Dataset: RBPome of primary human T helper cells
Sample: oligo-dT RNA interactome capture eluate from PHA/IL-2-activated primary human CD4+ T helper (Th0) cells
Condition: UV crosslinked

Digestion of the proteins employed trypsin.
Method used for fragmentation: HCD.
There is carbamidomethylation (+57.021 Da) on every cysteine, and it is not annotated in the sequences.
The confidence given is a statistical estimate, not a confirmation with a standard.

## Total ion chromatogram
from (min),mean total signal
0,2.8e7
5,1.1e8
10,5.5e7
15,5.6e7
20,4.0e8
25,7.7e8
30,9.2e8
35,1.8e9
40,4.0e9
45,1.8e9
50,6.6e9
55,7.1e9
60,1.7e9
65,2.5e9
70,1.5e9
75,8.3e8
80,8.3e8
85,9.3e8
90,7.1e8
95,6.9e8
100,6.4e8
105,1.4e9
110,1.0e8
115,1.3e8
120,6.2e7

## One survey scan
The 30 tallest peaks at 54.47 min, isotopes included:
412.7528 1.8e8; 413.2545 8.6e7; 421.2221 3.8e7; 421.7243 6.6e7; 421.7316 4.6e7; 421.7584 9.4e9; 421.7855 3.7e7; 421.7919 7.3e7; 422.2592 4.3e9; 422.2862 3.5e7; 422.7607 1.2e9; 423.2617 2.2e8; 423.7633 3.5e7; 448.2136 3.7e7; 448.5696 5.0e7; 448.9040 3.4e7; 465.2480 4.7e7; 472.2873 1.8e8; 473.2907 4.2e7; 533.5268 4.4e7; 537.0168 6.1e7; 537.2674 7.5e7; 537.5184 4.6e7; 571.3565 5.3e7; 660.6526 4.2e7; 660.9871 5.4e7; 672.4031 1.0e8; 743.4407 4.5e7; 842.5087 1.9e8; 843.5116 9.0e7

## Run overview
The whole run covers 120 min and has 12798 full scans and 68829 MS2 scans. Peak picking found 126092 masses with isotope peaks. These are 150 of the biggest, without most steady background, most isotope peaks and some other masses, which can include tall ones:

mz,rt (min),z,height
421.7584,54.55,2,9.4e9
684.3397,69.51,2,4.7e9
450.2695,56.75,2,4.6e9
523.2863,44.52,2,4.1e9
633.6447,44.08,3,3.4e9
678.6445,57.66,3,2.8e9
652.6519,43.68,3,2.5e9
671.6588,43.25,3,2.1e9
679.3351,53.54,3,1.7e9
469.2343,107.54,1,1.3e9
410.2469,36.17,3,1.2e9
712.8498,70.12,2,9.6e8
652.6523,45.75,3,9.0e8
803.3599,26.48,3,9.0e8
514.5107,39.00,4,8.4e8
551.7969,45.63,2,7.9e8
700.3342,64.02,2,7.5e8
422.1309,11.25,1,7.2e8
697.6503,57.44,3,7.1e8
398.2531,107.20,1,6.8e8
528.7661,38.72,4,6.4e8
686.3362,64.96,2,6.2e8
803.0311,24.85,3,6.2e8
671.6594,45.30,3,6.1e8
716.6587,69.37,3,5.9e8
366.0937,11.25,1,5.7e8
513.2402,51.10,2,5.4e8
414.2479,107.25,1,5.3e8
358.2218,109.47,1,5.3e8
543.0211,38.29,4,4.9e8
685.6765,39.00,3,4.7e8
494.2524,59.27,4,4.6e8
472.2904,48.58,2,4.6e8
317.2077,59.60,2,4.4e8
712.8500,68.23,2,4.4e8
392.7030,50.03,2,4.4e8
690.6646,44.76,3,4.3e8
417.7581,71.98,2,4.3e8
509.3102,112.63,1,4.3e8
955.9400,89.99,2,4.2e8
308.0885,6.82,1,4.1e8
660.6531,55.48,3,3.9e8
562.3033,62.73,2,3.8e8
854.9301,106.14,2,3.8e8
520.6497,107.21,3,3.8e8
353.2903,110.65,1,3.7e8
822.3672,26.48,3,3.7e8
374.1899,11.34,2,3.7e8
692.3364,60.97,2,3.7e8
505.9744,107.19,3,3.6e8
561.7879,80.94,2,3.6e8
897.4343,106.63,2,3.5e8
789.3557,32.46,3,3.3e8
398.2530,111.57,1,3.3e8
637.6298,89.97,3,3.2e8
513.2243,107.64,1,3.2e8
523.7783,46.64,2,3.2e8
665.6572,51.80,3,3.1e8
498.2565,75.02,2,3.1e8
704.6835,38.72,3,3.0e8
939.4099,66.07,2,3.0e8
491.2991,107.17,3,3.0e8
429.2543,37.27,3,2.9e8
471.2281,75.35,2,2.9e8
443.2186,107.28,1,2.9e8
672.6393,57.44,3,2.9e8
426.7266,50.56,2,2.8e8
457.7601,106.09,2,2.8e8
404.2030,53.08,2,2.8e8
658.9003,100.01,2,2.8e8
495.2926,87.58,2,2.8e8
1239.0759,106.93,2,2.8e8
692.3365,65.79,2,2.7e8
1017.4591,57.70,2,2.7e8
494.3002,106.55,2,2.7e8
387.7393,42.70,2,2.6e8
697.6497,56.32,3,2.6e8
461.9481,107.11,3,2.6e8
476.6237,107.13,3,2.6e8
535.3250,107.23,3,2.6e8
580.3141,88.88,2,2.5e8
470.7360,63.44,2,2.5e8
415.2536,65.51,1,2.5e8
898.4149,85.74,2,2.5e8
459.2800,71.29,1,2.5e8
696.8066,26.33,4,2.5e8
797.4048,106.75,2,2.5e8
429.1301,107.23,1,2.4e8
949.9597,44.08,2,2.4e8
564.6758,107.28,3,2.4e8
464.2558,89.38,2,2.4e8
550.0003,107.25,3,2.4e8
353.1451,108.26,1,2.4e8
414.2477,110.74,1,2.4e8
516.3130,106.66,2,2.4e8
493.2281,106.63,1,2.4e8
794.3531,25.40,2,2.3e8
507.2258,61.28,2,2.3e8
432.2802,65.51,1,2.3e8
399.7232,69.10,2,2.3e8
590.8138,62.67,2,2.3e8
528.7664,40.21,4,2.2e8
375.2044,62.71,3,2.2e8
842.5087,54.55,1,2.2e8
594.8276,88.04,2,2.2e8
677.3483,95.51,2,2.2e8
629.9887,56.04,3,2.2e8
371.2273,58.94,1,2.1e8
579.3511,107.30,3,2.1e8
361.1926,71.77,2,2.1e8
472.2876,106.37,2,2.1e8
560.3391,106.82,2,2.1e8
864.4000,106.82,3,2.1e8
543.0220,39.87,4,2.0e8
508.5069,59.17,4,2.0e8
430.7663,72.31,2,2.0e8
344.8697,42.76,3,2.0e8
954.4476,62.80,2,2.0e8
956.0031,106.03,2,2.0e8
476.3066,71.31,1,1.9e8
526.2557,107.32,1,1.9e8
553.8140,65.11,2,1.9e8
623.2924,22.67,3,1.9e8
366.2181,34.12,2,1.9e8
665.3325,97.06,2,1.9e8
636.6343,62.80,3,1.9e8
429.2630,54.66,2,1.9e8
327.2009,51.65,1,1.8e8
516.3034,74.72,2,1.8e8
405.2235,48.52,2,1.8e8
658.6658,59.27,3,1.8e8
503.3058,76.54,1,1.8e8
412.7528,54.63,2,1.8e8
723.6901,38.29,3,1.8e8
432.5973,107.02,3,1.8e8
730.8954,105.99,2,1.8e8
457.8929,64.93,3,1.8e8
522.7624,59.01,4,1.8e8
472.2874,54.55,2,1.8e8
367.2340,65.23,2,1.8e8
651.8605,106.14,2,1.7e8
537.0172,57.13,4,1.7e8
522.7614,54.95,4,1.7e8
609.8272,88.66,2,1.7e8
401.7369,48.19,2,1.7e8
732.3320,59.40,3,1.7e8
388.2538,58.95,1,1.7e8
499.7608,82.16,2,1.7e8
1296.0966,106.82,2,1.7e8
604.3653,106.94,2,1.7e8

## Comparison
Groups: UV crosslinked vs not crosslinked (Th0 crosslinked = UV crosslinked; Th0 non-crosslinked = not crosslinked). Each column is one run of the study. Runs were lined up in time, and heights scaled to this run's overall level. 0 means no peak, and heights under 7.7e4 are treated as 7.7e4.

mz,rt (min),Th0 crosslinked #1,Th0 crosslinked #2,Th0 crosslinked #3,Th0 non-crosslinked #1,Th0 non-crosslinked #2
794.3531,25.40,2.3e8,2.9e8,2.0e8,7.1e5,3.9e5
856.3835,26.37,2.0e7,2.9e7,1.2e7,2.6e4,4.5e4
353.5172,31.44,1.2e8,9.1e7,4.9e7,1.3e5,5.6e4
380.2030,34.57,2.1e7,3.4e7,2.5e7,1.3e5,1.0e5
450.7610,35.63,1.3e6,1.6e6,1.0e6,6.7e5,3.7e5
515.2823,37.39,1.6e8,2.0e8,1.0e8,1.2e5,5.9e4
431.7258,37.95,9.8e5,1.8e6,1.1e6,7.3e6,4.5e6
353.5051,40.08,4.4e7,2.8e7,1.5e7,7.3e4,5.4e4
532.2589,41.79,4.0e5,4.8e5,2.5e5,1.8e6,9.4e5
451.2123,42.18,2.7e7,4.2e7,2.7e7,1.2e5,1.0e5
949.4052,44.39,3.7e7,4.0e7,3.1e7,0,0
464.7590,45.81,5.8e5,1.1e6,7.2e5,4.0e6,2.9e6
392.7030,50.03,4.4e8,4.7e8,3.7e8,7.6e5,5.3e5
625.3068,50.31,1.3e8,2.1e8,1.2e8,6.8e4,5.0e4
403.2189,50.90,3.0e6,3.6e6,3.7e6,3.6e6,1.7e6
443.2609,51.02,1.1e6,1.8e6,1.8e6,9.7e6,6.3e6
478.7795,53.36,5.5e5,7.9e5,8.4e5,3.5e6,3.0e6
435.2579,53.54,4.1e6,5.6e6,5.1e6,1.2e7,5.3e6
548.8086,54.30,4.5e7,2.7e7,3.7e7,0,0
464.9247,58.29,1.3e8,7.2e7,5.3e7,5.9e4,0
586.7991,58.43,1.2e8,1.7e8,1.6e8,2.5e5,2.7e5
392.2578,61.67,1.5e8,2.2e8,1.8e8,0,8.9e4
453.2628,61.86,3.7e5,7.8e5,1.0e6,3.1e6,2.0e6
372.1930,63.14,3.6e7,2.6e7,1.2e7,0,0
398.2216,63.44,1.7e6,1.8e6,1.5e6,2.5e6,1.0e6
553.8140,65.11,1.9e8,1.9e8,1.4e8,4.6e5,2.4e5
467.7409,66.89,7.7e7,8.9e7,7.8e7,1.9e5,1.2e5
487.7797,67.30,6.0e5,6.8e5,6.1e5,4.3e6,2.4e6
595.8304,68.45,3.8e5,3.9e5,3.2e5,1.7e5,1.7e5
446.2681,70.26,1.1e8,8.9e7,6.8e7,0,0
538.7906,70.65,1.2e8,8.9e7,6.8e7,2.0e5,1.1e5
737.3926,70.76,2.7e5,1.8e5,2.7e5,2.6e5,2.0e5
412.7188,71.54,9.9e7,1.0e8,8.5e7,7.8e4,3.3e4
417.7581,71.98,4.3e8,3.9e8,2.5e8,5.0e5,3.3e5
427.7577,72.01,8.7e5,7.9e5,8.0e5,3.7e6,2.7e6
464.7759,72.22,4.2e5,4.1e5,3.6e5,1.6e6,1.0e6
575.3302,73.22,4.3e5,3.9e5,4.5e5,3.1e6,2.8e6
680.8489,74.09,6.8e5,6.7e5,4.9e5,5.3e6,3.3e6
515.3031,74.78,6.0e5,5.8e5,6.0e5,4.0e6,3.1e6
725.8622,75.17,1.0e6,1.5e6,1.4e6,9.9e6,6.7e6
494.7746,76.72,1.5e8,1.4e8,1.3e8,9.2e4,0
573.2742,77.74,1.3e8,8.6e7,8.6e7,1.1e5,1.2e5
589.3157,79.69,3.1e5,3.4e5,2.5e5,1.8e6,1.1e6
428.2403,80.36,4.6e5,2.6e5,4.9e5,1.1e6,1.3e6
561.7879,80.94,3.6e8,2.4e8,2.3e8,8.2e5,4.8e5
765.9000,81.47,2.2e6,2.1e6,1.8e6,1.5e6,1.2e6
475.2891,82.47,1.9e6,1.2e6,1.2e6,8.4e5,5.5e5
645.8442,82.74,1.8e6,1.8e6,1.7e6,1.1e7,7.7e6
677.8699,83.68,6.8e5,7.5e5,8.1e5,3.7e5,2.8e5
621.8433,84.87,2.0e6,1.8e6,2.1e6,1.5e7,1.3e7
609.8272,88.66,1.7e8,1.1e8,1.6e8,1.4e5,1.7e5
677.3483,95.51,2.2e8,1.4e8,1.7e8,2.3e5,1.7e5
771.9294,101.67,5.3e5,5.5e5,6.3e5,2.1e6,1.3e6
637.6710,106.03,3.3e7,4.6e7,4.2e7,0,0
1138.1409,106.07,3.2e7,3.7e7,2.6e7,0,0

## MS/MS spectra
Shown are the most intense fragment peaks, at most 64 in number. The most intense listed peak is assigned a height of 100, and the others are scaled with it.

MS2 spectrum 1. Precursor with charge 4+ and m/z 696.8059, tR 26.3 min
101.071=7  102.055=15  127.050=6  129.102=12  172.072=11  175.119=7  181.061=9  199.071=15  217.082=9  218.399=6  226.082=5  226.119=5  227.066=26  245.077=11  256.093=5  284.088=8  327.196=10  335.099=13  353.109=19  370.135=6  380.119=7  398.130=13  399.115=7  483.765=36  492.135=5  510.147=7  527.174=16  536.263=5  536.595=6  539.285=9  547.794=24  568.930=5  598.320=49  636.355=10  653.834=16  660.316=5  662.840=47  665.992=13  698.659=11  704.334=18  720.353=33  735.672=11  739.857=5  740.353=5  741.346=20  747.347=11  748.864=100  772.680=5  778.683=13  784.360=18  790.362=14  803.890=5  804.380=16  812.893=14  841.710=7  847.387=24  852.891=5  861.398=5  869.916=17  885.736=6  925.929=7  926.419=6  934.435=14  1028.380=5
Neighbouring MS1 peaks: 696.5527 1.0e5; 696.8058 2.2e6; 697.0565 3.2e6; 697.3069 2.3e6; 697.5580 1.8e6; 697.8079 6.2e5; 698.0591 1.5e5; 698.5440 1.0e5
Proposed peptide: EDGNEEDKENQGDETQGQQPPQRR (very strong)
From: Y-box-binding protein 1 (YBX1, P67809)
Explained peaks: y1 = 175.119, y5^2 = 327.196, y8^2 = 483.765, y9^2 = 547.794, y10^2 = 598.320, y11^2 = 662.840, y12^2 = 720.353, y13^2 = 748.864, y14^2 = 812.893, y15^2 = 869.916, y16^2 = 934.435, y17^3 = 665.992, y18^3 = 704.334, y19^3 = 747.347, y20^3 = 790.362, y22^3 = 847.387, b2 = 245.077, y5-17 = 636.355, y9-17^2 = 539.285, y11-18^2 = 653.834, y13-18^2 = 739.857, y13-17^2 = 740.353, y14-18^2 = 803.890, y14-17^2 = 804.380, y15-17^2 = 861.398, y16-17^2 = 925.929, b2-18 = 227.066, b3-18 = 284.088, b4-18 = 398.130, b4-17 = 399.115, b5-18 = 527.174, b9-18 = 1028.380, a1 = 102.055, a2 = 217.082, internal-GN = 172.072, internal-QP = 226.119, Imm-Q = 101.071

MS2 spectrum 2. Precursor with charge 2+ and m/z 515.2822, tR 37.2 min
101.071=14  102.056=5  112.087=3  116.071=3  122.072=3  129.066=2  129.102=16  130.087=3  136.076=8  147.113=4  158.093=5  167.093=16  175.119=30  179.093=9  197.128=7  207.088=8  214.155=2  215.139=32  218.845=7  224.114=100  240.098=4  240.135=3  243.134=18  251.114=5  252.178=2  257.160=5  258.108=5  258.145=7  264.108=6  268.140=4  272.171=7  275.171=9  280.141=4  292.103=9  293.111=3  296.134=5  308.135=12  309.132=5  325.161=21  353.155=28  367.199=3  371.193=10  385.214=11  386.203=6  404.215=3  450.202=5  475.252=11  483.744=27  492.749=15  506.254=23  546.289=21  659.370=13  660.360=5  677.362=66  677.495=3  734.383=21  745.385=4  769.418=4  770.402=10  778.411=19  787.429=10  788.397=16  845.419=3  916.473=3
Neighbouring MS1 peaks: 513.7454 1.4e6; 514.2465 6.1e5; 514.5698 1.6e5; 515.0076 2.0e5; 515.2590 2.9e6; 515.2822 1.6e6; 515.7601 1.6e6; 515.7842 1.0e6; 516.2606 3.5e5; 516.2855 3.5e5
Proposed peptide: LEQIAAEQK (very strong)
From: RNA-binding protein Raly (RALY, Q9UKM9)
Explained peaks: y1 = 147.113, y2 = 275.171, y3 = 404.215, y4 = 475.252, y5 = 546.289, y6 = 659.370, y7 = 787.429, y8 = 916.473, b2 = 243.134, b3 = 371.193, y1-18 = 129.102, y1-17 = 130.087, y2-18 = 257.160, y2-17 = 258.145, y3-18 = 386.203, y7-18 = 769.418, y7-17 = 770.402, y7-18^2 = 385.214, a2 = 215.139, Imm-Q = 101.071, Imm-E = 102.056

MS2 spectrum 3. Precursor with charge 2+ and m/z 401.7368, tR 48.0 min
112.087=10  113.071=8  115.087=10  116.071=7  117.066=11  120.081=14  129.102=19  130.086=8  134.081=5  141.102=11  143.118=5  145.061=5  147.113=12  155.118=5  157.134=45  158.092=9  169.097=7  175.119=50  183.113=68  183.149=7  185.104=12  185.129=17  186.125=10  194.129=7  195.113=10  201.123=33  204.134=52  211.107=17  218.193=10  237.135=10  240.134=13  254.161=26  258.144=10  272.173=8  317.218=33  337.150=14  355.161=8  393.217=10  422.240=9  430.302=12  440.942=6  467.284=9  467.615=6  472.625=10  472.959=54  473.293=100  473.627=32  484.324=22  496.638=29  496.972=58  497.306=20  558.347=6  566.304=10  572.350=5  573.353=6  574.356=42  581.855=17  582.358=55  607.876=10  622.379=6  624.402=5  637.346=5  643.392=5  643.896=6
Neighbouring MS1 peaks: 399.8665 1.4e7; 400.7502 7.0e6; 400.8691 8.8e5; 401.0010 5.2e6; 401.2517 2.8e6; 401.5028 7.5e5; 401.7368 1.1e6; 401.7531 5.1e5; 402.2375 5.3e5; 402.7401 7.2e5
Proposed peptide: EVGSIIGK (very strong)
From: Poly(rC)-binding protein 1 (PCBP1, Q15365) (or a close relative)
Explained peaks: y1 = 147.113, y2 = 204.134, y3 = 317.218, y4 = 430.302, y6 = 574.356, y1-18 = 129.102, y1-17 = 130.086, y2-18 = 186.125, b2-18 = 211.107, b4-18 = 355.161, a2 = 201.123, a3 = 258.144

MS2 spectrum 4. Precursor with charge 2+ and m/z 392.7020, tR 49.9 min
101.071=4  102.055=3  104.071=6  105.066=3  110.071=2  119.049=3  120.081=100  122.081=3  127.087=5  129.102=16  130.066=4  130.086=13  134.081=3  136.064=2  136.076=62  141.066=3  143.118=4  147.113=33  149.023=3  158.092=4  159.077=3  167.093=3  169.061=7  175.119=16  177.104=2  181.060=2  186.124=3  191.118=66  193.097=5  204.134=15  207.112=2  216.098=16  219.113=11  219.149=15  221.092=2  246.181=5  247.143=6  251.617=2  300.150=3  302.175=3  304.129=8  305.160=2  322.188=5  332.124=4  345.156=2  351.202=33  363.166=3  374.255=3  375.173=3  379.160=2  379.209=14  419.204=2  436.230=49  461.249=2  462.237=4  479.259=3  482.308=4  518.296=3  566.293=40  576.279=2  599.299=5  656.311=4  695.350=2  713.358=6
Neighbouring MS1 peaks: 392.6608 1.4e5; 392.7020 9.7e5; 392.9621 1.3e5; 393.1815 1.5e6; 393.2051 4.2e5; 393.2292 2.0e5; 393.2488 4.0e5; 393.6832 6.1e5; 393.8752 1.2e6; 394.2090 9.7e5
Proposed peptide: AFSQFGK (very strong)
From: Heterogeneous nuclear ribonucleoprotein Q (SYNCRIP, O60506)
Explained peaks: y1 = 147.113, y2 = 204.134, y3 = 351.202, y4 = 479.259, y5 = 566.293, y6 = 713.358, b2 = 219.113, y1-18 = 129.102, y1-17 = 130.086, y2-18 = 186.124, y4-18 = 461.249, y4-17 = 462.237, y6-18 = 695.350, a2 = 191.118, internal-SQ = 216.098, internal-FSQ-18 = 345.156, internal-FSQ = 363.166, Imm-Q = 101.071, Imm-F = 120.081

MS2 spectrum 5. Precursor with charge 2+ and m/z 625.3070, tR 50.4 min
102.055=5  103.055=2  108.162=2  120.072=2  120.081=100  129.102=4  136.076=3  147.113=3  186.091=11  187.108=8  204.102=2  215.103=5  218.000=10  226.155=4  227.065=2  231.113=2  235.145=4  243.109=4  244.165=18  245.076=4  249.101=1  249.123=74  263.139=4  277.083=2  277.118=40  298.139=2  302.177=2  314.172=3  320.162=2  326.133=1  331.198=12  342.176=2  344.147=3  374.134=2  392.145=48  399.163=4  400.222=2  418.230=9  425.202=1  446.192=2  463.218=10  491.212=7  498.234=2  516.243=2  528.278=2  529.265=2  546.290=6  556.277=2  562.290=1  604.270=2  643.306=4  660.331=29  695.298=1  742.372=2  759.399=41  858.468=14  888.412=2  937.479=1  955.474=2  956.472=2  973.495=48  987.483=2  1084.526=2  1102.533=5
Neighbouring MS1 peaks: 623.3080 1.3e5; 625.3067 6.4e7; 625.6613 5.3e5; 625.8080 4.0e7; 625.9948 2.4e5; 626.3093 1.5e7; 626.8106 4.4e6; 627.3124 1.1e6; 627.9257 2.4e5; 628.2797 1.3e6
Proposed peptide: FEDVVNQSSPK (very strong)
From: Nucleolysin TIAR (TIAL1, Q01085)
Explained peaks: y1 = 147.113, y2 = 244.165, y3 = 331.198, y4 = 418.230, y5 = 546.290, y6 = 660.331, y7 = 759.399, y8 = 858.468, y9 = 973.495, y10 = 1102.533, b2 = 277.118, b3 = 392.145, b4 = 491.212, y1-18 = 129.102, y2-18 = 226.155, y3-17 = 314.172, y4-18 = 400.222, y5-18 = 528.278, y5-17 = 529.265, y6-17 = 643.306, y7-17 = 742.372, y9-17 = 956.472, y10-18 = 1084.526, b3-18 = 374.134, a2 = 249.123, a4 = 463.218, internal-DV-28 = 187.108, internal-DV = 215.103, internal-ED-18 = 227.065, internal-NQ = 243.109, internal-ED = 245.076, internal-EDV-18 = 326.133, internal-VNQ = 342.176, internal-EDV = 344.147, Imm-E = 102.055, Imm-F = 120.081

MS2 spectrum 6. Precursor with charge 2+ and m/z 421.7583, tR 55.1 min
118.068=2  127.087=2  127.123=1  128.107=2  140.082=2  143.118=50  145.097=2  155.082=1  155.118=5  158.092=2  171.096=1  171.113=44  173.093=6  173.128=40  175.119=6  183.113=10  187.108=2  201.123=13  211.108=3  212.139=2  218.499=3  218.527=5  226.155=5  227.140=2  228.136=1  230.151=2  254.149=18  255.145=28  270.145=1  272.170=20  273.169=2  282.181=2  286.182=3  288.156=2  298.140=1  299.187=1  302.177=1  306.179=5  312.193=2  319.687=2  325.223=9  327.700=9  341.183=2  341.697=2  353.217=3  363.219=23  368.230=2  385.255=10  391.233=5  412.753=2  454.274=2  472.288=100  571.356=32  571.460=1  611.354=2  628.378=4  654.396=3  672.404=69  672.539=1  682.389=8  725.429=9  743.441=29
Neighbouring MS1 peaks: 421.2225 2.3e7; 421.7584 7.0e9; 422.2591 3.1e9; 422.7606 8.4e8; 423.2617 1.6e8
Proposed peptide: VATVSLPR (very strong)
From: Trypsin (P00761, Sus scrofa), a common contaminant
Explained peaks: y1 = 175.119, y2 = 272.170, y3 = 385.255, y4 = 472.288, y5^2 = 286.182, y6 = 672.404, y7 = 743.441, b2 = 171.113, y1-17 = 158.092, y2-17 = 255.145, y3-17 = 368.230, y4-18 = 454.274, y4-17^2 = 228.136, y6-18 = 654.396, y6-18^2 = 327.700, y7-18 = 725.429, y7-18^2 = 363.219, b3-18 = 254.149, b4-18 = 353.217, a2 = 143.118, precursor-18^2 = 412.753, internal-AT-28 = 145.097, internal-AT-18 = 155.082, internal-AT = 173.093, internal-TV-28 = 173.128, internal-TV-18 = 183.113, internal-VS = 187.108, internal-TV = 201.123, internal-TVS-18 = 270.145, internal-TVS = 288.156

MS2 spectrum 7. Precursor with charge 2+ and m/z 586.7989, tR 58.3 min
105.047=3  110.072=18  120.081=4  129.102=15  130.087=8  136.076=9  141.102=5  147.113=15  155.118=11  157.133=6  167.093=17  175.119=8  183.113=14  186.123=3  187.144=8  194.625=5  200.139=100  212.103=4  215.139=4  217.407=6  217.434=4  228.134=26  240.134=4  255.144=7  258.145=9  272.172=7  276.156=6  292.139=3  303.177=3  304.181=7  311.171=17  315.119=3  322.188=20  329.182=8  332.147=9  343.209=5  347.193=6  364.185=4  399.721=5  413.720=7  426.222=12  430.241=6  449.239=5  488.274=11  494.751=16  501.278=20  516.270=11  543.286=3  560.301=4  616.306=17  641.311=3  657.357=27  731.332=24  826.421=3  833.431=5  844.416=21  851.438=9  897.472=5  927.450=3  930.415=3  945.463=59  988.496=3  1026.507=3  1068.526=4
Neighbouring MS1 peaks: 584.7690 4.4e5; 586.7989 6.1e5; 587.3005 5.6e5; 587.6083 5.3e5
Proposed peptide: NITLDDASAPR (very strong)
From: Cold shock domain-containing protein E1 (CSDE1, O75534)
Explained peaks: y1 = 175.119, y2 = 272.172, y3 = 343.209, y4 = 430.241, y5 = 501.278, y6 = 616.306, y7 = 731.332, y8 = 844.416, y9 = 945.463, b2 = 228.134, b3 = 329.182, y2-17 = 255.144, y9-18 = 927.450, b3-18 = 311.171, a2 = 200.139, internal-IT-28 = 187.144, internal-IT = 215.139

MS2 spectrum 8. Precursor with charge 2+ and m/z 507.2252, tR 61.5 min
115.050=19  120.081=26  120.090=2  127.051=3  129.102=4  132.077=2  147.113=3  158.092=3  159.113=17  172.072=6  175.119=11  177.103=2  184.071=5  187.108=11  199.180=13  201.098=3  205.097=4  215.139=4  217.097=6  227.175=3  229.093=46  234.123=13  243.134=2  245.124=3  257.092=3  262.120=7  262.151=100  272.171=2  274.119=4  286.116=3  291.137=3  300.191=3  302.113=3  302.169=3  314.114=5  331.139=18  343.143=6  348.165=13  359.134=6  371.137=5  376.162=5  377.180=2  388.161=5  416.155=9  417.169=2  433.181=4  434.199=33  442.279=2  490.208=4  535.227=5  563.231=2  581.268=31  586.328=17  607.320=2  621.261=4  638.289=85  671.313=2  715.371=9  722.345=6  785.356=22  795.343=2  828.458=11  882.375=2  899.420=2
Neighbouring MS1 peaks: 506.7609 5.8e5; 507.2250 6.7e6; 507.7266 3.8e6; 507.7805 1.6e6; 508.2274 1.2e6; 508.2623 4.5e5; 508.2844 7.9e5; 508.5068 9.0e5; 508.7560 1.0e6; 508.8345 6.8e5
Proposed peptide: GGNFGFGDSR (very strong)
From: Heterogeneous nuclear ribonucleoproteins A2/B1 (HNRNPA2B1, P22626)
Explained peaks: y1 = 175.119, y2 = 262.151, y3 = 377.180, y4 = 434.199, y5 = 581.268, y5^2 = 291.137, y6 = 638.289, y7 = 785.356, b2 = 115.050, b3 = 229.093, b4 = 376.162, b5 = 433.181, y1-17 = 158.092, y2-17 = 245.124, y4-17 = 417.169, y6-17 = 621.261, y8-17 = 882.375, b4-17 = 359.134, b5-17 = 416.155, a3 = 201.098, a4 = 348.165, internal-GN = 172.072, internal-FG-28 = 177.103, internal-FG = 205.097, internal-NF-28 = 234.123, internal-NF = 262.120, Imm-F = 120.081

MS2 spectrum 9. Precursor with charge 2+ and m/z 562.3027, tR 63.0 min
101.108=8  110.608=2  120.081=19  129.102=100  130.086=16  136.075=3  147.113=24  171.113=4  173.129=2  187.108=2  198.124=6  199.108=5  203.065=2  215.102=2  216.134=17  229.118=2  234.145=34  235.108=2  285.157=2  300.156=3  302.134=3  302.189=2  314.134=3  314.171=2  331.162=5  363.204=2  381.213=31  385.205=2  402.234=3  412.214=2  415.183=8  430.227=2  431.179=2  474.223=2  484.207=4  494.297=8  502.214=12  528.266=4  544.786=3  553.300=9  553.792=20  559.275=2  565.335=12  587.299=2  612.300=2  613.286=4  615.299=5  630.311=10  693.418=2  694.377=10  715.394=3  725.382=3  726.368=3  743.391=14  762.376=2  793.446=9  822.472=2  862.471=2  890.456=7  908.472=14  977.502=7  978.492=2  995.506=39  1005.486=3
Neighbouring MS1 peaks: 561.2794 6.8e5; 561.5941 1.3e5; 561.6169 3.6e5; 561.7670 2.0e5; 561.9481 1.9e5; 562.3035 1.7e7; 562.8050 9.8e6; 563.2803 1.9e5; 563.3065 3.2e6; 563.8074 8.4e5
Proposed peptide: KSDVEAIFSK (very strong)
From: Heterogeneous nuclear ribonucleoproteins C1/C2 (HNRNPC, P07910) (or a close relative)
Explained peaks: y1 = 147.113, y2 = 234.145, y3 = 381.213, y4 = 494.297, y5 = 565.335, y6 = 694.377, y7 = 793.446, y8 = 908.472, y9 = 995.506, b2 = 216.134, b3 = 331.162, b4 = 430.227, b5 = 559.275, b6 = 630.311, b7 = 743.391, b8 = 890.456, b9 = 977.502, y1-18 = 129.102, y1-17 = 130.086, y3-18 = 363.204, b2-18 = 198.124, b2-17 = 199.108, b3-17 = 314.134, b6-18 = 612.300, b6-17 = 613.286, b7-18 = 725.382, b7-17 = 726.368, a1 = 101.108, a4 = 402.234, a7 = 715.394, a8 = 862.471, precursor-18^2 = 553.300, precursor-17^2 = 553.792, internal-DV-28 = 187.108, internal-SD = 203.065, internal-DV = 215.102, internal-VE = 229.118, internal-FS = 235.108, internal-VEA = 300.156, internal-SDV = 302.134, internal-EAI = 314.171, internal-DVEA = 415.183, internal-SDVE = 431.179, Imm-F = 120.081

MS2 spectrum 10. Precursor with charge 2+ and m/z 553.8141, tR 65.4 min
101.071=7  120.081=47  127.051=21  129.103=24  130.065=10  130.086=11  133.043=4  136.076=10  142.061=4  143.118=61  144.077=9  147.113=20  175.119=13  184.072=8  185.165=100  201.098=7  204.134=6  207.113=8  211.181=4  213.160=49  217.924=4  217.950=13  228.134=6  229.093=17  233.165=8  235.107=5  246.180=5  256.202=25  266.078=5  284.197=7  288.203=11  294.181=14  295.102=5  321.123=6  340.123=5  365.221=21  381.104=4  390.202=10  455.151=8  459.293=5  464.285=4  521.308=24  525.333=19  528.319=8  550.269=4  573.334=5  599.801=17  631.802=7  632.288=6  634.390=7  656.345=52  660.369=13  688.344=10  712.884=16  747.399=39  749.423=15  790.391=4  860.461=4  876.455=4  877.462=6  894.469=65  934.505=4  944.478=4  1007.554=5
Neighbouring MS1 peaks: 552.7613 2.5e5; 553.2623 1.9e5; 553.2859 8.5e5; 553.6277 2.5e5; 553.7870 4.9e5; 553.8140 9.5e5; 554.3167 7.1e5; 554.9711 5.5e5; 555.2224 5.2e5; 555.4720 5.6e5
Proposed peptide: VLFSSNGGVVK (very strong)
From: Polypyrimidine tract-binding protein 1 (PTBP1, P26599)
Explained peaks: y1 = 147.113, y2 = 246.180, y5 = 459.293, y6 = 573.334, y7 = 660.369, y8 = 747.399, y9 = 894.469, y10 = 1007.554, b2 = 213.160, y1-18 = 129.103, y1-17 = 130.086, y9-18 = 876.455, a2 = 185.165, internal-NGG = 229.093, Imm-F = 120.081

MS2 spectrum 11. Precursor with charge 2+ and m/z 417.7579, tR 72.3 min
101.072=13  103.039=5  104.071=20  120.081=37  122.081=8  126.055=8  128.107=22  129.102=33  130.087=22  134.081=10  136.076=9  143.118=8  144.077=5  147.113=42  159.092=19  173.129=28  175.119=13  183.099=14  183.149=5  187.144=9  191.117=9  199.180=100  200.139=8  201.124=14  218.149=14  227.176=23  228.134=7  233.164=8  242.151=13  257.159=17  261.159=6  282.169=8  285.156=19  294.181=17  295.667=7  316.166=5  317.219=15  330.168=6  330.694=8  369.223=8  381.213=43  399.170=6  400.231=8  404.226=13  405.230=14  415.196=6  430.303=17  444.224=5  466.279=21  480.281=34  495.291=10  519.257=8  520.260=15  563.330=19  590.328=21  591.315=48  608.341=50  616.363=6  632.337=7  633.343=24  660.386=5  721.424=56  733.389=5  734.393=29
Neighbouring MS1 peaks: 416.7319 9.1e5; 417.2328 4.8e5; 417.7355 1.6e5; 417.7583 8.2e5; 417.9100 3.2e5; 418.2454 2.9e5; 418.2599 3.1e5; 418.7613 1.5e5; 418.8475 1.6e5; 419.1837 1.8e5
Proposed peptide: ILQVSFK (very strong)
From: ELAV-like protein 1 (ELAVL1, Q15717)
Explained peaks: y1 = 147.113, y2 = 294.181, y3 = 381.213, y4 = 480.281, y5 = 608.341, y6 = 721.424, b2 = 227.176, y1-18 = 129.102, y1-17 = 130.087, y5-18 = 590.328, y5-17 = 591.315, y5-18^2 = 295.667, a2 = 199.180, internal-QV-28 = 200.139, internal-QV = 228.134, internal-LQ = 242.151, Imm-Q = 101.072, Imm-F = 120.081

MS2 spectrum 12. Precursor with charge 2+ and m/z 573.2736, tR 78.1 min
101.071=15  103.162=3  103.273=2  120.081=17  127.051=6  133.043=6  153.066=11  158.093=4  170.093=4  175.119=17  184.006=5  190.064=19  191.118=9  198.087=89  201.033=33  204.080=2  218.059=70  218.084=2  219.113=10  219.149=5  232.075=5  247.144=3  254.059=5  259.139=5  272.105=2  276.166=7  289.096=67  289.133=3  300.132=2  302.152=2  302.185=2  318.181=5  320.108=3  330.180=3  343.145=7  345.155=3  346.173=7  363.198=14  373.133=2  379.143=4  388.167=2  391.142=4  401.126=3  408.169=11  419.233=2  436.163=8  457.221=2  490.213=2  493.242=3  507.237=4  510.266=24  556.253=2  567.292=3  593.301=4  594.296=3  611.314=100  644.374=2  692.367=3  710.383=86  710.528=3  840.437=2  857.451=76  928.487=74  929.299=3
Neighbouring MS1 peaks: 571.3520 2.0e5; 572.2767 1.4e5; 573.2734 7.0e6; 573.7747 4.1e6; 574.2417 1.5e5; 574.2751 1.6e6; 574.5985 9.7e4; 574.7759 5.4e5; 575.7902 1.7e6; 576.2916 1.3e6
Proposed peptide: GCAFVTFSTR (very strong)
From: CUGBP Elav-like family member 2 (CELF2, O95319)
Explained peaks: y1 = 175.119, y2 = 276.166, y3 = 363.198, y4 = 510.266, y5 = 611.314, y6 = 710.383, y7 = 857.451, y8 = 928.487, b2 = 218.059, b3 = 289.096, b4 = 436.163, y1-17 = 158.093, y2-17 = 259.139, y3-17 = 346.173, y4-17 = 493.242, y5-18 = 593.301, y6-18 = 692.367, a2 = 190.064, a4 = 408.169, internal-AF-28 = 191.118, internal-CA-28 = 204.080, internal-AF = 219.113, internal-FV-28 = 219.149, internal-CA = 232.075, internal-FV = 247.144, internal-AFV = 318.181, internal-CAF = 379.143, Imm-F = 120.081, Imm-C(cam) = 133.043

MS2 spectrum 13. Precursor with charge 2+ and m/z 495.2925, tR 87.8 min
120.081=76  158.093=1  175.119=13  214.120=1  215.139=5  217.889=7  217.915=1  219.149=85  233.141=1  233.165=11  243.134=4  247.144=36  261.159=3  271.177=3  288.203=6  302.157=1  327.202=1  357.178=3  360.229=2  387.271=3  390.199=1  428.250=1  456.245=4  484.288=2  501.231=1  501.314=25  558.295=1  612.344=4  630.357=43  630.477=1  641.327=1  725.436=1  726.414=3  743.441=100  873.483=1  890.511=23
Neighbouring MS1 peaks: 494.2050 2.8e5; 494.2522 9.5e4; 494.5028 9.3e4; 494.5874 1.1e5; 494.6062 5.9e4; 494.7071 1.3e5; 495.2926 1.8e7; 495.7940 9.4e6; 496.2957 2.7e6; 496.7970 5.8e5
Proposed peptide: VFLENVIR (very strong)
From: Histone H4 (H4C1, P62805)
Explained peaks: y1 = 175.119, y2 = 288.203, y3 = 387.271, y4 = 501.314, y5 = 630.357, y6 = 743.441, y7 = 890.511, b2 = 247.144, b3 = 360.229, y1-17 = 158.093, y2-17 = 271.177, y4-17 = 484.288, y5-18 = 612.344, y6-18 = 725.436, y6-17 = 726.414, y7-17 = 873.483, a2 = 219.149, internal-NV = 214.120, internal-LE-28 = 215.139, internal-FL-28 = 233.165, internal-LE = 243.134, internal-FL = 261.159, internal-NVI = 327.202, internal-LEN = 357.178, internal-LENV = 456.245, Imm-F = 120.081

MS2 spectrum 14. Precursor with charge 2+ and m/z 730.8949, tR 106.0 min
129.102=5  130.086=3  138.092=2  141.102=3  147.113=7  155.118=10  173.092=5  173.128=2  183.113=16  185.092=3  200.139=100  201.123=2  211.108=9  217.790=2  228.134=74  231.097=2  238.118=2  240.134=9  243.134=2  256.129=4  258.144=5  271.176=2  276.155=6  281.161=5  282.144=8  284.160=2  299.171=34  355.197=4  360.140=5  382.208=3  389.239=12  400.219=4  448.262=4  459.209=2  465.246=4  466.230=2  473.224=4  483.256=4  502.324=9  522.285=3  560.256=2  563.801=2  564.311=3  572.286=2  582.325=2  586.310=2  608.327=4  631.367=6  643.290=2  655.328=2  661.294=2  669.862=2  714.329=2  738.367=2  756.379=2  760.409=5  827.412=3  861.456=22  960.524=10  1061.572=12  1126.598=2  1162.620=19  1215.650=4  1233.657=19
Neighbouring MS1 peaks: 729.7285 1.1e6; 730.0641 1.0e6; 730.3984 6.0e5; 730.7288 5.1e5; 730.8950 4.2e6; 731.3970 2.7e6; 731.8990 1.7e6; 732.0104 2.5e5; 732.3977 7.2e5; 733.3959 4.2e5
Proposed peptide: NLATTVTEEILEK (very strong)
From: Heterogeneous nuclear ribonucleoprotein R (HNRNPR, O43390)
Explained peaks: y1 = 147.113, y2 = 276.155, y3 = 389.239, y4 = 502.324, y5 = 631.367, y6 = 760.409, y7 = 861.456, y8 = 960.524, y9 = 1061.572, y10 = 1162.620, y11 = 1233.657, b2 = 228.134, b3 = 299.171, b4 = 400.219, y1-18 = 129.102, y1-17 = 130.086, y2-18 = 258.144, y9-18^2 = 522.285, y11-18 = 1215.650, y11-18^2 = 608.327, b2-17 = 211.108, b3-18 = 281.161, b3-17 = 282.144, b4-18 = 382.208, b5-18 = 483.256, b6-18 = 582.325, a2 = 200.139, a3 = 271.176, internal-AT = 173.092, internal-TV-28 = 173.128, internal-TV-18 = 183.113, internal-TV = 201.123, internal-TE = 231.097, internal-EI = 243.134, internal-TEE = 360.140, internal-VTEE = 459.209, internal-TEEI = 473.224

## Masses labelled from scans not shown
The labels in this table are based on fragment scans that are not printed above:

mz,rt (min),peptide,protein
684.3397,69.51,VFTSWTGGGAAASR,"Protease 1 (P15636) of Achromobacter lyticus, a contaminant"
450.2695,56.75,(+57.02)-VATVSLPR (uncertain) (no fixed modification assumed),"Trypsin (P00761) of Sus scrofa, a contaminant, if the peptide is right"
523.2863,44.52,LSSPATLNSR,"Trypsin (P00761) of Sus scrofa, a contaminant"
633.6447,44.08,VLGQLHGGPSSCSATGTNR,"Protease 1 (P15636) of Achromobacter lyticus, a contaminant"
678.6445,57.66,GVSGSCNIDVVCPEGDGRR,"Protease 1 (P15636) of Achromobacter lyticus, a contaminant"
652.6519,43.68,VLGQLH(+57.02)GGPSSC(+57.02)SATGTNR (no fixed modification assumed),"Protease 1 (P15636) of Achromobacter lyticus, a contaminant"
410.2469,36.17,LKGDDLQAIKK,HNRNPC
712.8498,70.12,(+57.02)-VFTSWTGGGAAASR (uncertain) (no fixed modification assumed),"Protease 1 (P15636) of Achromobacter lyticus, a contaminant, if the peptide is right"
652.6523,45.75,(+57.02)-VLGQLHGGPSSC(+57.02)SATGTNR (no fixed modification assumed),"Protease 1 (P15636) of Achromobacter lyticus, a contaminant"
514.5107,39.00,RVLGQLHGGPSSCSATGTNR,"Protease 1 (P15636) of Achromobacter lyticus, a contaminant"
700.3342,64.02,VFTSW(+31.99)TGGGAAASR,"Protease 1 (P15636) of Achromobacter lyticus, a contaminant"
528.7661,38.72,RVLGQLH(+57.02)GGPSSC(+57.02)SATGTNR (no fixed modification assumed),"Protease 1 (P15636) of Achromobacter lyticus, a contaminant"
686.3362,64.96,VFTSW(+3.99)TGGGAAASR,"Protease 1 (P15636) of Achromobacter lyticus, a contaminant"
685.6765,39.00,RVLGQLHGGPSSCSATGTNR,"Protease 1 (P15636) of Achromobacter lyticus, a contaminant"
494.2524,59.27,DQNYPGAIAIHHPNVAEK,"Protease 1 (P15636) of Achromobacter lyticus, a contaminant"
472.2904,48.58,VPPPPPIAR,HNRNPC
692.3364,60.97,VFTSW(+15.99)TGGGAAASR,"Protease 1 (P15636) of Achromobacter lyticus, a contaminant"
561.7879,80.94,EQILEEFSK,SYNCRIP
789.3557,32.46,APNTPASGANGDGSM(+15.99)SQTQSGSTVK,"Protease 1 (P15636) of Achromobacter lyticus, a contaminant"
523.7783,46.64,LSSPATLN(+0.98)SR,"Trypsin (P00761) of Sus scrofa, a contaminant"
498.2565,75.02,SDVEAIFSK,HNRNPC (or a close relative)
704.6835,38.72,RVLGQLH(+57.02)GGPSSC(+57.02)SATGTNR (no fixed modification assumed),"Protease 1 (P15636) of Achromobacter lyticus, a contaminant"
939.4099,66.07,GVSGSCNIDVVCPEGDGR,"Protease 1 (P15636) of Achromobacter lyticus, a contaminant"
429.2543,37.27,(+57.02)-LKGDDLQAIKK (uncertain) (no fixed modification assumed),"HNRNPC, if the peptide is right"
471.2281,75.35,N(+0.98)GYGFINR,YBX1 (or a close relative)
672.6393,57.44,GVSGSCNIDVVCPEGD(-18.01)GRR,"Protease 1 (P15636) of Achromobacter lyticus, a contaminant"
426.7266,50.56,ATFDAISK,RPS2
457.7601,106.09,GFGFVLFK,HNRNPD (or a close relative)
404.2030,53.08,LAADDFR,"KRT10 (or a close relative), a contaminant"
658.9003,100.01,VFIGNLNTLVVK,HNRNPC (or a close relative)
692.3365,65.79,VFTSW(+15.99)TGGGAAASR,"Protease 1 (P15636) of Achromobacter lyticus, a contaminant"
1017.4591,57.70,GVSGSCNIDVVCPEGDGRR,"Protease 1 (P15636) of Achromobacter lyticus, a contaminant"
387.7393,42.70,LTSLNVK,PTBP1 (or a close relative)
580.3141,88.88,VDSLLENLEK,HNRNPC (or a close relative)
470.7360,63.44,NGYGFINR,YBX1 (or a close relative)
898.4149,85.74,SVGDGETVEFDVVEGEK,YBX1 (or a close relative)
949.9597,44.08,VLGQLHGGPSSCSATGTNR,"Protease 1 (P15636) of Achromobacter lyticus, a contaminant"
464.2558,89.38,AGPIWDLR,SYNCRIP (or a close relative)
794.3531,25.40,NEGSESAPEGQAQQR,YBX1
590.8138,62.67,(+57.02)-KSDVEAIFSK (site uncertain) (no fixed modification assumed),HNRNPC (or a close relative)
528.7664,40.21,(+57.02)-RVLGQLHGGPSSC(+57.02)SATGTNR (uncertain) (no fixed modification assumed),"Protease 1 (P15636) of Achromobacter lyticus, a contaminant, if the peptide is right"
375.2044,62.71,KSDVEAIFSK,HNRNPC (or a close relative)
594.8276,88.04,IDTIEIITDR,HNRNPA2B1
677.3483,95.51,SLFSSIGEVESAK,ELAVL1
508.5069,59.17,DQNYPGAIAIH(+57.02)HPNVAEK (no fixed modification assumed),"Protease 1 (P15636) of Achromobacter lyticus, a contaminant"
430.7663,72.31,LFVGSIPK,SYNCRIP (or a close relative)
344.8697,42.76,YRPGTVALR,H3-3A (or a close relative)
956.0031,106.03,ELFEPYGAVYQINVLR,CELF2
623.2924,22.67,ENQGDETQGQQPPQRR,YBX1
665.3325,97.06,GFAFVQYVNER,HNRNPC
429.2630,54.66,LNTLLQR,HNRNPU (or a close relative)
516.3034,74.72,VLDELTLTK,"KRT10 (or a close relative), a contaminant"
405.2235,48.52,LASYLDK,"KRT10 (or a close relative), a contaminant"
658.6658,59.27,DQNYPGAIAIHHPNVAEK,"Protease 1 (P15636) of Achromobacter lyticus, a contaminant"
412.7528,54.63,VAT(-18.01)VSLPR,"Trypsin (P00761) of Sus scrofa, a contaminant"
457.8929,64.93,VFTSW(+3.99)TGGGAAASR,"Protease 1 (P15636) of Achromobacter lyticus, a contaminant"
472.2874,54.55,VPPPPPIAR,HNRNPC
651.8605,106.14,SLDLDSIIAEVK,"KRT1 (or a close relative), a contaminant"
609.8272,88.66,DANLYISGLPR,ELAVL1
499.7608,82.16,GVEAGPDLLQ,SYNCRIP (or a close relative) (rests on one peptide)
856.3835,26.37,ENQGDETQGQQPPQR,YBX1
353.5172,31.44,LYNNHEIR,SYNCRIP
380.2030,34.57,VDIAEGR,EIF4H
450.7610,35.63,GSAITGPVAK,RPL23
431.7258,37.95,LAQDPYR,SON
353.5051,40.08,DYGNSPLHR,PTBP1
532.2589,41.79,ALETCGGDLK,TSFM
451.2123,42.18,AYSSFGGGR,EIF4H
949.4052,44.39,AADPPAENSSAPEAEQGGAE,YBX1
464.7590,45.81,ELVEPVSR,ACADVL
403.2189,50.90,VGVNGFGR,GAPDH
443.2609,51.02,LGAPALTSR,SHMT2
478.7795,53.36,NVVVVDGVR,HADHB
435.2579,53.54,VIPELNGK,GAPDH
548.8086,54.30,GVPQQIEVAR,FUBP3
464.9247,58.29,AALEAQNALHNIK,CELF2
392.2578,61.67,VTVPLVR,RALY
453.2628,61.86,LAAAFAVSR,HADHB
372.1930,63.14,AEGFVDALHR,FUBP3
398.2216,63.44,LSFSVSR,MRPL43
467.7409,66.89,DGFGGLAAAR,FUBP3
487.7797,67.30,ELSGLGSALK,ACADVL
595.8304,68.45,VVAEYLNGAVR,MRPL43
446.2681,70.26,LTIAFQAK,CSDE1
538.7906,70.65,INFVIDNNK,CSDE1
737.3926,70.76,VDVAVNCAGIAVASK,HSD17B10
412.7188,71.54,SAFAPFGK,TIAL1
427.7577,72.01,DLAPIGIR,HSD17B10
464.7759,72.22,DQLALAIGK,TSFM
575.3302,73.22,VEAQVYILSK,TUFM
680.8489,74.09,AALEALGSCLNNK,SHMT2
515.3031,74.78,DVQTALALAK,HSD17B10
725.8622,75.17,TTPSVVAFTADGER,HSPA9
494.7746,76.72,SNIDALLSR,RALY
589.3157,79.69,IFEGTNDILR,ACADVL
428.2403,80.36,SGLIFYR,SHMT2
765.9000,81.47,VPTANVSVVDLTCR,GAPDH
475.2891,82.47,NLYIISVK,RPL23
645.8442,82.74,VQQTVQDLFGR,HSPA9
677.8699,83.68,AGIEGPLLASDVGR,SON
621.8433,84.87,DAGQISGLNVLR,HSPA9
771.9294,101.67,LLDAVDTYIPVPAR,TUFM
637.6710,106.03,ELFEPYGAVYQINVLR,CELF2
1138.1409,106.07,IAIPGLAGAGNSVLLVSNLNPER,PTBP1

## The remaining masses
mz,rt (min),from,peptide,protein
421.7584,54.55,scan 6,VATVSLPR,"Trypsin (P00761) of Sus scrofa, a contaminant"
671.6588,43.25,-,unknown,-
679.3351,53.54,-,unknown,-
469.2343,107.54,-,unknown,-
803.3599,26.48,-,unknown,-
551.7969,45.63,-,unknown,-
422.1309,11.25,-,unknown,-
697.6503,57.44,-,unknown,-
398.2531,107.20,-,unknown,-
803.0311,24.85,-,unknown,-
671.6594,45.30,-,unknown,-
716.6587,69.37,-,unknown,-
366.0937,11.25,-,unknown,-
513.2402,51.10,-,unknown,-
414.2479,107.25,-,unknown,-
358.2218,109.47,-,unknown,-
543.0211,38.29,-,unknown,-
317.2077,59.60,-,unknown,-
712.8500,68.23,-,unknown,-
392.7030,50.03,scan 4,AFSQFGK,SYNCRIP
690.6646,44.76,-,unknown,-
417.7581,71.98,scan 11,ILQVSFK,ELAVL1
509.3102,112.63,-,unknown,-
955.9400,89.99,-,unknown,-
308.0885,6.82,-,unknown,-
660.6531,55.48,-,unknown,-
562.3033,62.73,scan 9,KSDVEAIFSK,HNRNPC (or a close relative)
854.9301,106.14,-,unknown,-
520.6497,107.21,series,"probably an ethoxylated polymer, in a series 44.026 Da apart in neutral mass",-
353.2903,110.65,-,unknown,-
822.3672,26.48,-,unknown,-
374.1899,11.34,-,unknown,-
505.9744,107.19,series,"probably an ethoxylated polymer, in a series 44.026 Da apart in neutral mass",-
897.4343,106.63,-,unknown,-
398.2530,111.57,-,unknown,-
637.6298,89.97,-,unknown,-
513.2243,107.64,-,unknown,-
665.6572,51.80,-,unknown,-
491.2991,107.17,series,"probably an ethoxylated polymer, in a series 44.026 Da apart in neutral mass",-
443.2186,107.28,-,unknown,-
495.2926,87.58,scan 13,VFLENVIR,H4C1
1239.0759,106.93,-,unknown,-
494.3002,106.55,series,"probably an ethoxylated polymer, in a series 44.026 Da apart in neutral mass",-
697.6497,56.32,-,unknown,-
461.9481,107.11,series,"probably an ethoxylated polymer, in a series 44.026 Da apart in neutral mass",-
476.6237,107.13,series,"probably an ethoxylated polymer, in a series 44.026 Da apart in neutral mass",-
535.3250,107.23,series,"probably an ethoxylated polymer, in a series 44.026 Da apart in neutral mass",-
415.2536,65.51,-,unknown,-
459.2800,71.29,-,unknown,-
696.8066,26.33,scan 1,EDGNEEDKENQGDETQGQQPPQRR,YBX1
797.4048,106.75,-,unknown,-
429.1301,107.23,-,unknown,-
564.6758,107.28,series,"probably an ethoxylated polymer, in a series 44.026 Da apart in neutral mass",-
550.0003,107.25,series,"probably an ethoxylated polymer, in a series 44.026 Da apart in neutral mass",-
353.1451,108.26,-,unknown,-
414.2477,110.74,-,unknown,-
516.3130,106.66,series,"probably an ethoxylated polymer, in a series 44.026 Da apart in neutral mass",-
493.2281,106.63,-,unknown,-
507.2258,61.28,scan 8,GGNFGFGDSR,HNRNPA2B1
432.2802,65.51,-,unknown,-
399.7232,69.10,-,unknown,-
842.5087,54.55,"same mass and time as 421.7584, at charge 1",VATVSLPR,"Trypsin (P00761) of Sus scrofa, a contaminant"
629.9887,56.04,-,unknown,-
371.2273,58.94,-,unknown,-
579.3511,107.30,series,"probably an ethoxylated polymer, in a series 44.026 Da apart in neutral mass",-
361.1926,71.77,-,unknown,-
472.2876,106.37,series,"probably an ethoxylated polymer, in a series 44.026 Da apart in neutral mass",-
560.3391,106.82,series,"probably an ethoxylated polymer, in a series 44.026 Da apart in neutral mass",-
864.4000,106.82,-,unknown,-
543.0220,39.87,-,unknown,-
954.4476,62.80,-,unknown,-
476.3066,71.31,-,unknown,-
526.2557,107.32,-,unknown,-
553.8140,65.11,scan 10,VLFSSNGGVVK,PTBP1
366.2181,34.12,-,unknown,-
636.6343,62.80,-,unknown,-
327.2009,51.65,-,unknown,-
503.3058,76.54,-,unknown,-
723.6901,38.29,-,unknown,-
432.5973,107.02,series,"probably an ethoxylated polymer, in a series 44.026 Da apart in neutral mass",-
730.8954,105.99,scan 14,NLATTVTEEILEK,HNRNPR
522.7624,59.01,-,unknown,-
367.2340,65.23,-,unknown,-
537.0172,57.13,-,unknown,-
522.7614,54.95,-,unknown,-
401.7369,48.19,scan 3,EVGSIIGK,PCBP1 (or a close relative)
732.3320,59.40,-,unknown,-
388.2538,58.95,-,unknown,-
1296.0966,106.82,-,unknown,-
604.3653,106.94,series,"probably an ethoxylated polymer, in a series 44.026 Da apart in neutral mass",-
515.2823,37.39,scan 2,LEQIAAEQK,RALY
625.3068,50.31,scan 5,FEDVVNQSSPK,TIAL1
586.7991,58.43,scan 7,NITLDDASAPR,CSDE1
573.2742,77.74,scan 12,GCAFVTFSTR,CELF2

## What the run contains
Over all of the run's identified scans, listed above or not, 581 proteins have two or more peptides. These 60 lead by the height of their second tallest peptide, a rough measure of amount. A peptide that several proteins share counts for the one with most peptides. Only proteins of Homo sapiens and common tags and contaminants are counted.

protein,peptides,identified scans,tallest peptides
"Trypsin (P00761, Sus scrofa), a common contaminant",24,111,9.4e9 4.1e9 1.3e8
"Protease 1 (P15636, Achromobacter lyticus), a common contaminant",76,785,4.7e9 3.4e9 3.3e9
"Heterogeneous nuclear ribonucleoproteins C1/C2 (HNRNPC, P07910)",40,212,1.2e9 4.6e8 3.8e8
"ELAV-like protein 1 (ELAVL1, Q15717)",34,142,7.7e8 4.3e8 2.8e8
"Heterogeneous nuclear ribonucleoprotein Q (SYNCRIP, O60506)",48,248,4.4e8 4.2e8 3.6e8
"Y-box-binding protein 1 (YBX1, P67809)",43,197,2.9e8 2.5e8 2.5e8
"Heterogeneous nuclear ribonucleoproteins A2/B1 (HNRNPA2B1, P22626)",28,100,2.3e8 2.2e8 1.6e8
"Polypyrimidine tract-binding protein 1 (PTBP1, P26599)",23,85,2.6e8 1.9e8 1.8e8
"Keratin, type I cytoskeletal 10 (KRT10, P13645), a common contaminant",34,99,2.8e8 1.8e8 1.8e8
"Small ribosomal subunit protein uS5 (RPS2, P15880)",21,59,2.8e8 1.6e8 1.5e8
"Polyadenylate-binding protein 1 (PABPC1, P11940)",46,159,1.6e8 1.5e8 1.4e8
"Histone H4 (H4C1, P62805)",14,57,2.8e8 1.5e8 1.1e8
"RNA-binding protein Raly (RALY, Q9UKM9)",20,44,1.6e8 1.5e8 1.5e8
"Keratin, type II cytoskeletal 2 epidermal (KRT2, P35908), a common contaminant",45,112,1.6e8 1.3e8 1.1e8
"CUGBP Elav-like family member 2 (CELF2, O95319)",28,82,1.3e8 1.3e8 8.7e7
"Nucleolysin TIAR (TIAL1, Q01085)",20,78,2.0e8 1.3e8 9.9e7
"Cold shock domain-containing protein E1 (CSDE1, O75534)",58,185,1.2e8 1.2e8 1.2e8
"Keratin, type II cytoskeletal 1 (KRT1, P04264), a common contaminant",36,119,1.7e8 1.2e8 9.3e7
"Heterogeneous nuclear ribonucleoprotein D0 (HNRNPD, Q14103)",25,71,2.8e8 1.2e8 1.0e8
"Poly(rC)-binding protein 1 (PCBP1, Q15365)",17,55,1.7e8 1.0e8 8.2e7
"Histone H3.3 (H3-3A, P84243) (or a close relative)",6,14,2.0e8 1.0e8 7.9e6
"Heterogeneous nuclear ribonucleoprotein M (HNRNPM, P52272)",49,133,1.4e8 9.8e7 6.3e7
"Heterogeneous nuclear ribonucleoprotein L (HNRNPL, P14866)",28,88,9.9e7 9.4e7 3.7e7
"Nucleolin (NCL, P19338)",29,91,1.0e8 9.2e7 8.5e7
"Leucine-rich PPR motif-containing protein, mitochondrial (LRPPRC, P42704)",94,296,9.7e7 8.6e7 8.5e7
"Heterogeneous nuclear ribonucleoprotein F (HNRNPF, P52597)",23,83,1.0e8 8.6e7 5.2e7
"Heterogeneous nuclear ribonucleoprotein U (HNRNPU, Q00839)",38,91,1.9e8 8.3e7 5.1e7
"Muscleblind-like protein 1 (MBNL1, Q9NR56)",12,27,9.7e7 8.1e7 3.8e7
"Heterogeneous nuclear ribonucleoprotein A1 (HNRNPA1, P09651)",37,117,8.8e7 8.0e7 7.6e7
"Heterogeneous nuclear ribonucleoprotein R (HNRNPR, O43390)",25,87,1.8e8 7.5e7 6.2e7
"Heterogeneous nuclear ribonucleoprotein K (HNRNPK, P61978)",28,127,1.3e8 6.6e7 4.8e7
"Staphylococcal nuclease domain-containing protein 1 (SND1, Q7KZF4)",43,105,6.8e7 6.3e7 4.3e7
"Far upstream element-binding protein 3 (FUBP3, Q96I24)",39,163,7.7e7 6.2e7 5.5e7
"Splicing factor, proline- and glutamine-rich (SFPQ, P23246)",24,57,8.7e7 6.2e7 5.2e7
"ATP-dependent RNA helicase DDX3X (DDX3X, O00571)",38,111,9.7e7 6.0e7 5.4e7
"Constitutive coactivator of PPAR-gamma-like protein 1 (FAM120A, Q9NZB2)",57,217,1.0e8 5.7e7 5.1e7
"Histone H2B type 1-D (H2BC5, P58876) (or a close relative)",5,16,1.3e8 5.5e7 3.5e7
"Small ribosomal subunit protein uS4 (RPS9, P46781)",17,41,6.3e7 5.3e7 5.0e7
"Heterogeneous nuclear ribonucleoprotein H (HNRNPH1, P31943)",20,70,1.5e8 5.1e7 4.1e7
"Large ribosomal subunit protein eL18 (RPL18, Q07020)",9,24,5.5e7 5.1e7 4.0e7
"Histone H2A type 1-A (H2AC1, Q96QV6) (or a close relative)",5,10,1.1e8 5.1e7 4.7e7
"Non-POU domain-containing octamer-binding protein (NONO, Q15233)",31,75,2.3e8 4.7e7 4.2e7
"Ubiquitin-ribosomal protein eS31 fusion protein (RPS27A, P62979)",7,39,5.7e7 4.7e7 3.1e7
"Poly(rC)-binding protein 2 (PCBP2, Q15366)",12,31,6.8e7 4.7e7 4.1e7
"Far upstream element-binding protein 2 (KHSRP, Q92945)",40,134,5.4e7 4.6e7 4.1e7
"Cytotoxic granule associated RNA binding protein TIA1 (TIA1, P31483)",11,30,9.0e7 4.4e7 1.0e7
"RNA-binding motif protein, X chromosome (RBMX, P38159)",26,58,4.3e7 4.2e7 2.3e7
"Probable ATP-dependent RNA helicase DDX5 (DDX5, P17844)",32,55,5.0e7 4.2e7 2.7e7
"TAR DNA-binding protein 43 (TARDBP, Q13148)",14,36,7.3e7 4.1e7 4.0e7
"SERPINE1 mRNA-binding protein 1 (SERBP1, Q8NC51)",29,86,4.7e7 4.0e7 3.9e7
"Large ribosomal subunit protein uL13 (RPL13A, P40429)",11,38,5.2e7 4.0e7 2.6e7
"Small ribosomal subunit protein uS3 (RPS3, P23396)",27,86,6.3e7 3.9e7 3.6e7
"Heterogeneous nuclear ribonucleoprotein A/B (HNRNPAB, Q99729)",12,29,7.2e7 3.6e7 2.2e7
"Serine/arginine-rich splicing factor 2 (SRSF2, Q01130)",5,11,6.9e7 3.5e7 4.9e6
"RNA-binding protein 3 (RBM3, P98179)",8,25,6.1e7 3.4e7 1.2e7
"THO complex subunit 4 (ALYREF, Q86V81)",12,22,6.1e7 3.0e7 1.0e7
"Serine/arginine-rich splicing factor 7 (SRSF7, Q16629)",8,23,2.9e7 2.9e7 2.4e7
"La-related protein 1 (LARP1, Q6PKG0)",46,97,4.0e7 2.7e7 2.5e7
"Eukaryotic translation initiation factor 4H (EIF4H, Q15056)",15,34,3.2e7 2.7e7 2.1e7
"CUGBP Elav-like family member 1 (CELF1, Q92879)",12,25,3.1e7 2.7e7 2.5e7

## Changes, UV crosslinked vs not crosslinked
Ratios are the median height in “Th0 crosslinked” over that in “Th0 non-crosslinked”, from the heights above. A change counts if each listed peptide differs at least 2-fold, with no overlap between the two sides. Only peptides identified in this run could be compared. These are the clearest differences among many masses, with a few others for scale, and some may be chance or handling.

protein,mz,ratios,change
"RNA-binding protein Raly (RALY, Q9UKM9)","515.2823, 494.7746, 392.2578","1600, over 1700, over 2200",higher in Th0 crosslinked
"Nucleolysin TIAR (TIAL1, Q01085)","625.3068, 412.7188","over 1700, over 1300",higher in Th0 crosslinked
"ELAV-like protein 1 (ELAVL1, Q15717)","417.7581, 677.3483, 609.8272","940, 850, 1000",higher in Th0 crosslinked
"CUGBP Elav-like family member 2 (CELF2, O95319)","573.2742, 464.9247, 637.6710","750, over 940, over 550",higher in Th0 crosslinked
"Heterogeneous nuclear ribonucleoprotein Q (SYNCRIP, O60506)","392.7030, 561.7879, 353.5172","680, 370, 880",higher in Th0 crosslinked
"Cold shock domain-containing protein E1 (CSDE1, O75534)","586.7991, 538.7906, 446.2681","620, 570, over 1200",higher in Th0 crosslinked
"Far upstream element-binding protein 3 (FUBP3, Q96I24)","467.7409, 548.8086, 372.1930","500, over 480, over 340",higher in Th0 crosslinked
"Y-box-binding protein 1 (YBX1, P67809)","794.3531, 949.4052, 856.3835","420, over 480, over 260",higher in Th0 crosslinked
"Polypyrimidine tract-binding protein 1 (PTBP1, P26599)","553.8140, 353.5051, 1138.1409","540, over 360, over 420",higher in Th0 crosslinked
"Eukaryotic translation initiation factor 4H (EIF4H, Q15056)","451.2123, 380.2030","250, 220",higher in Th0 crosslinked
"Large ribosomal subunit protein uL14 (RPL23, P62829)","475.2891, 450.7610","1.7, 2.5",no clear change
"Large ribosomal subunit protein mL43 (MRPL43, Q8N983)","398.2216, 595.8304","0.97, 2.2",no clear change
"Glyceraldehyde-3-phosphate dehydrogenase (GAPDH, P04406)","435.2579, 403.2189, 765.9000","0.59, 1.4, 1.6",no clear change
"Protein SON (SON, P18583)","431.7258, 677.8699","0.19, 2.3",no clear change
"Elongation factor Ts, mitochondrial (TSFM, P43897)","464.7759, 532.2589","0.32, 0.29",lower in Th0 crosslinked
"Trifunctional enzyme subunit beta, mitochondrial (HADHB, P55084)","478.7795, 453.2628","0.24, 0.31",lower in Th0 crosslinked
"3-hydroxyacyl-CoA dehydrogenase type-2 (HSD17B10, Q99714)","427.7577, 515.3031, 737.3926","0.25, 0.17, 1.2",no clear change
"Elongation factor Tu, mitochondrial (TUFM, P49411)","771.9294, 575.3302","0.32, 0.15",lower in Th0 crosslinked
"Serine hydroxymethyltransferase, mitochondrial (SHMT2, P34897)","443.2609, 680.8489, 428.2403","0.23, 0.16, 0.38",lower in Th0 crosslinked
"Very long-chain specific acyl-CoA dehydrogenase, mitochondrial (ACADVL, P49748)","487.7797, 464.7590, 589.3157","0.18, 0.21, 0.21",lower in Th0 crosslinked
"Stress-70 protein, mitochondrial (HSPA9, P38646)","621.8433, 645.8442, 725.8622","0.14, 0.19, 0.17",lower in Th0 crosslinked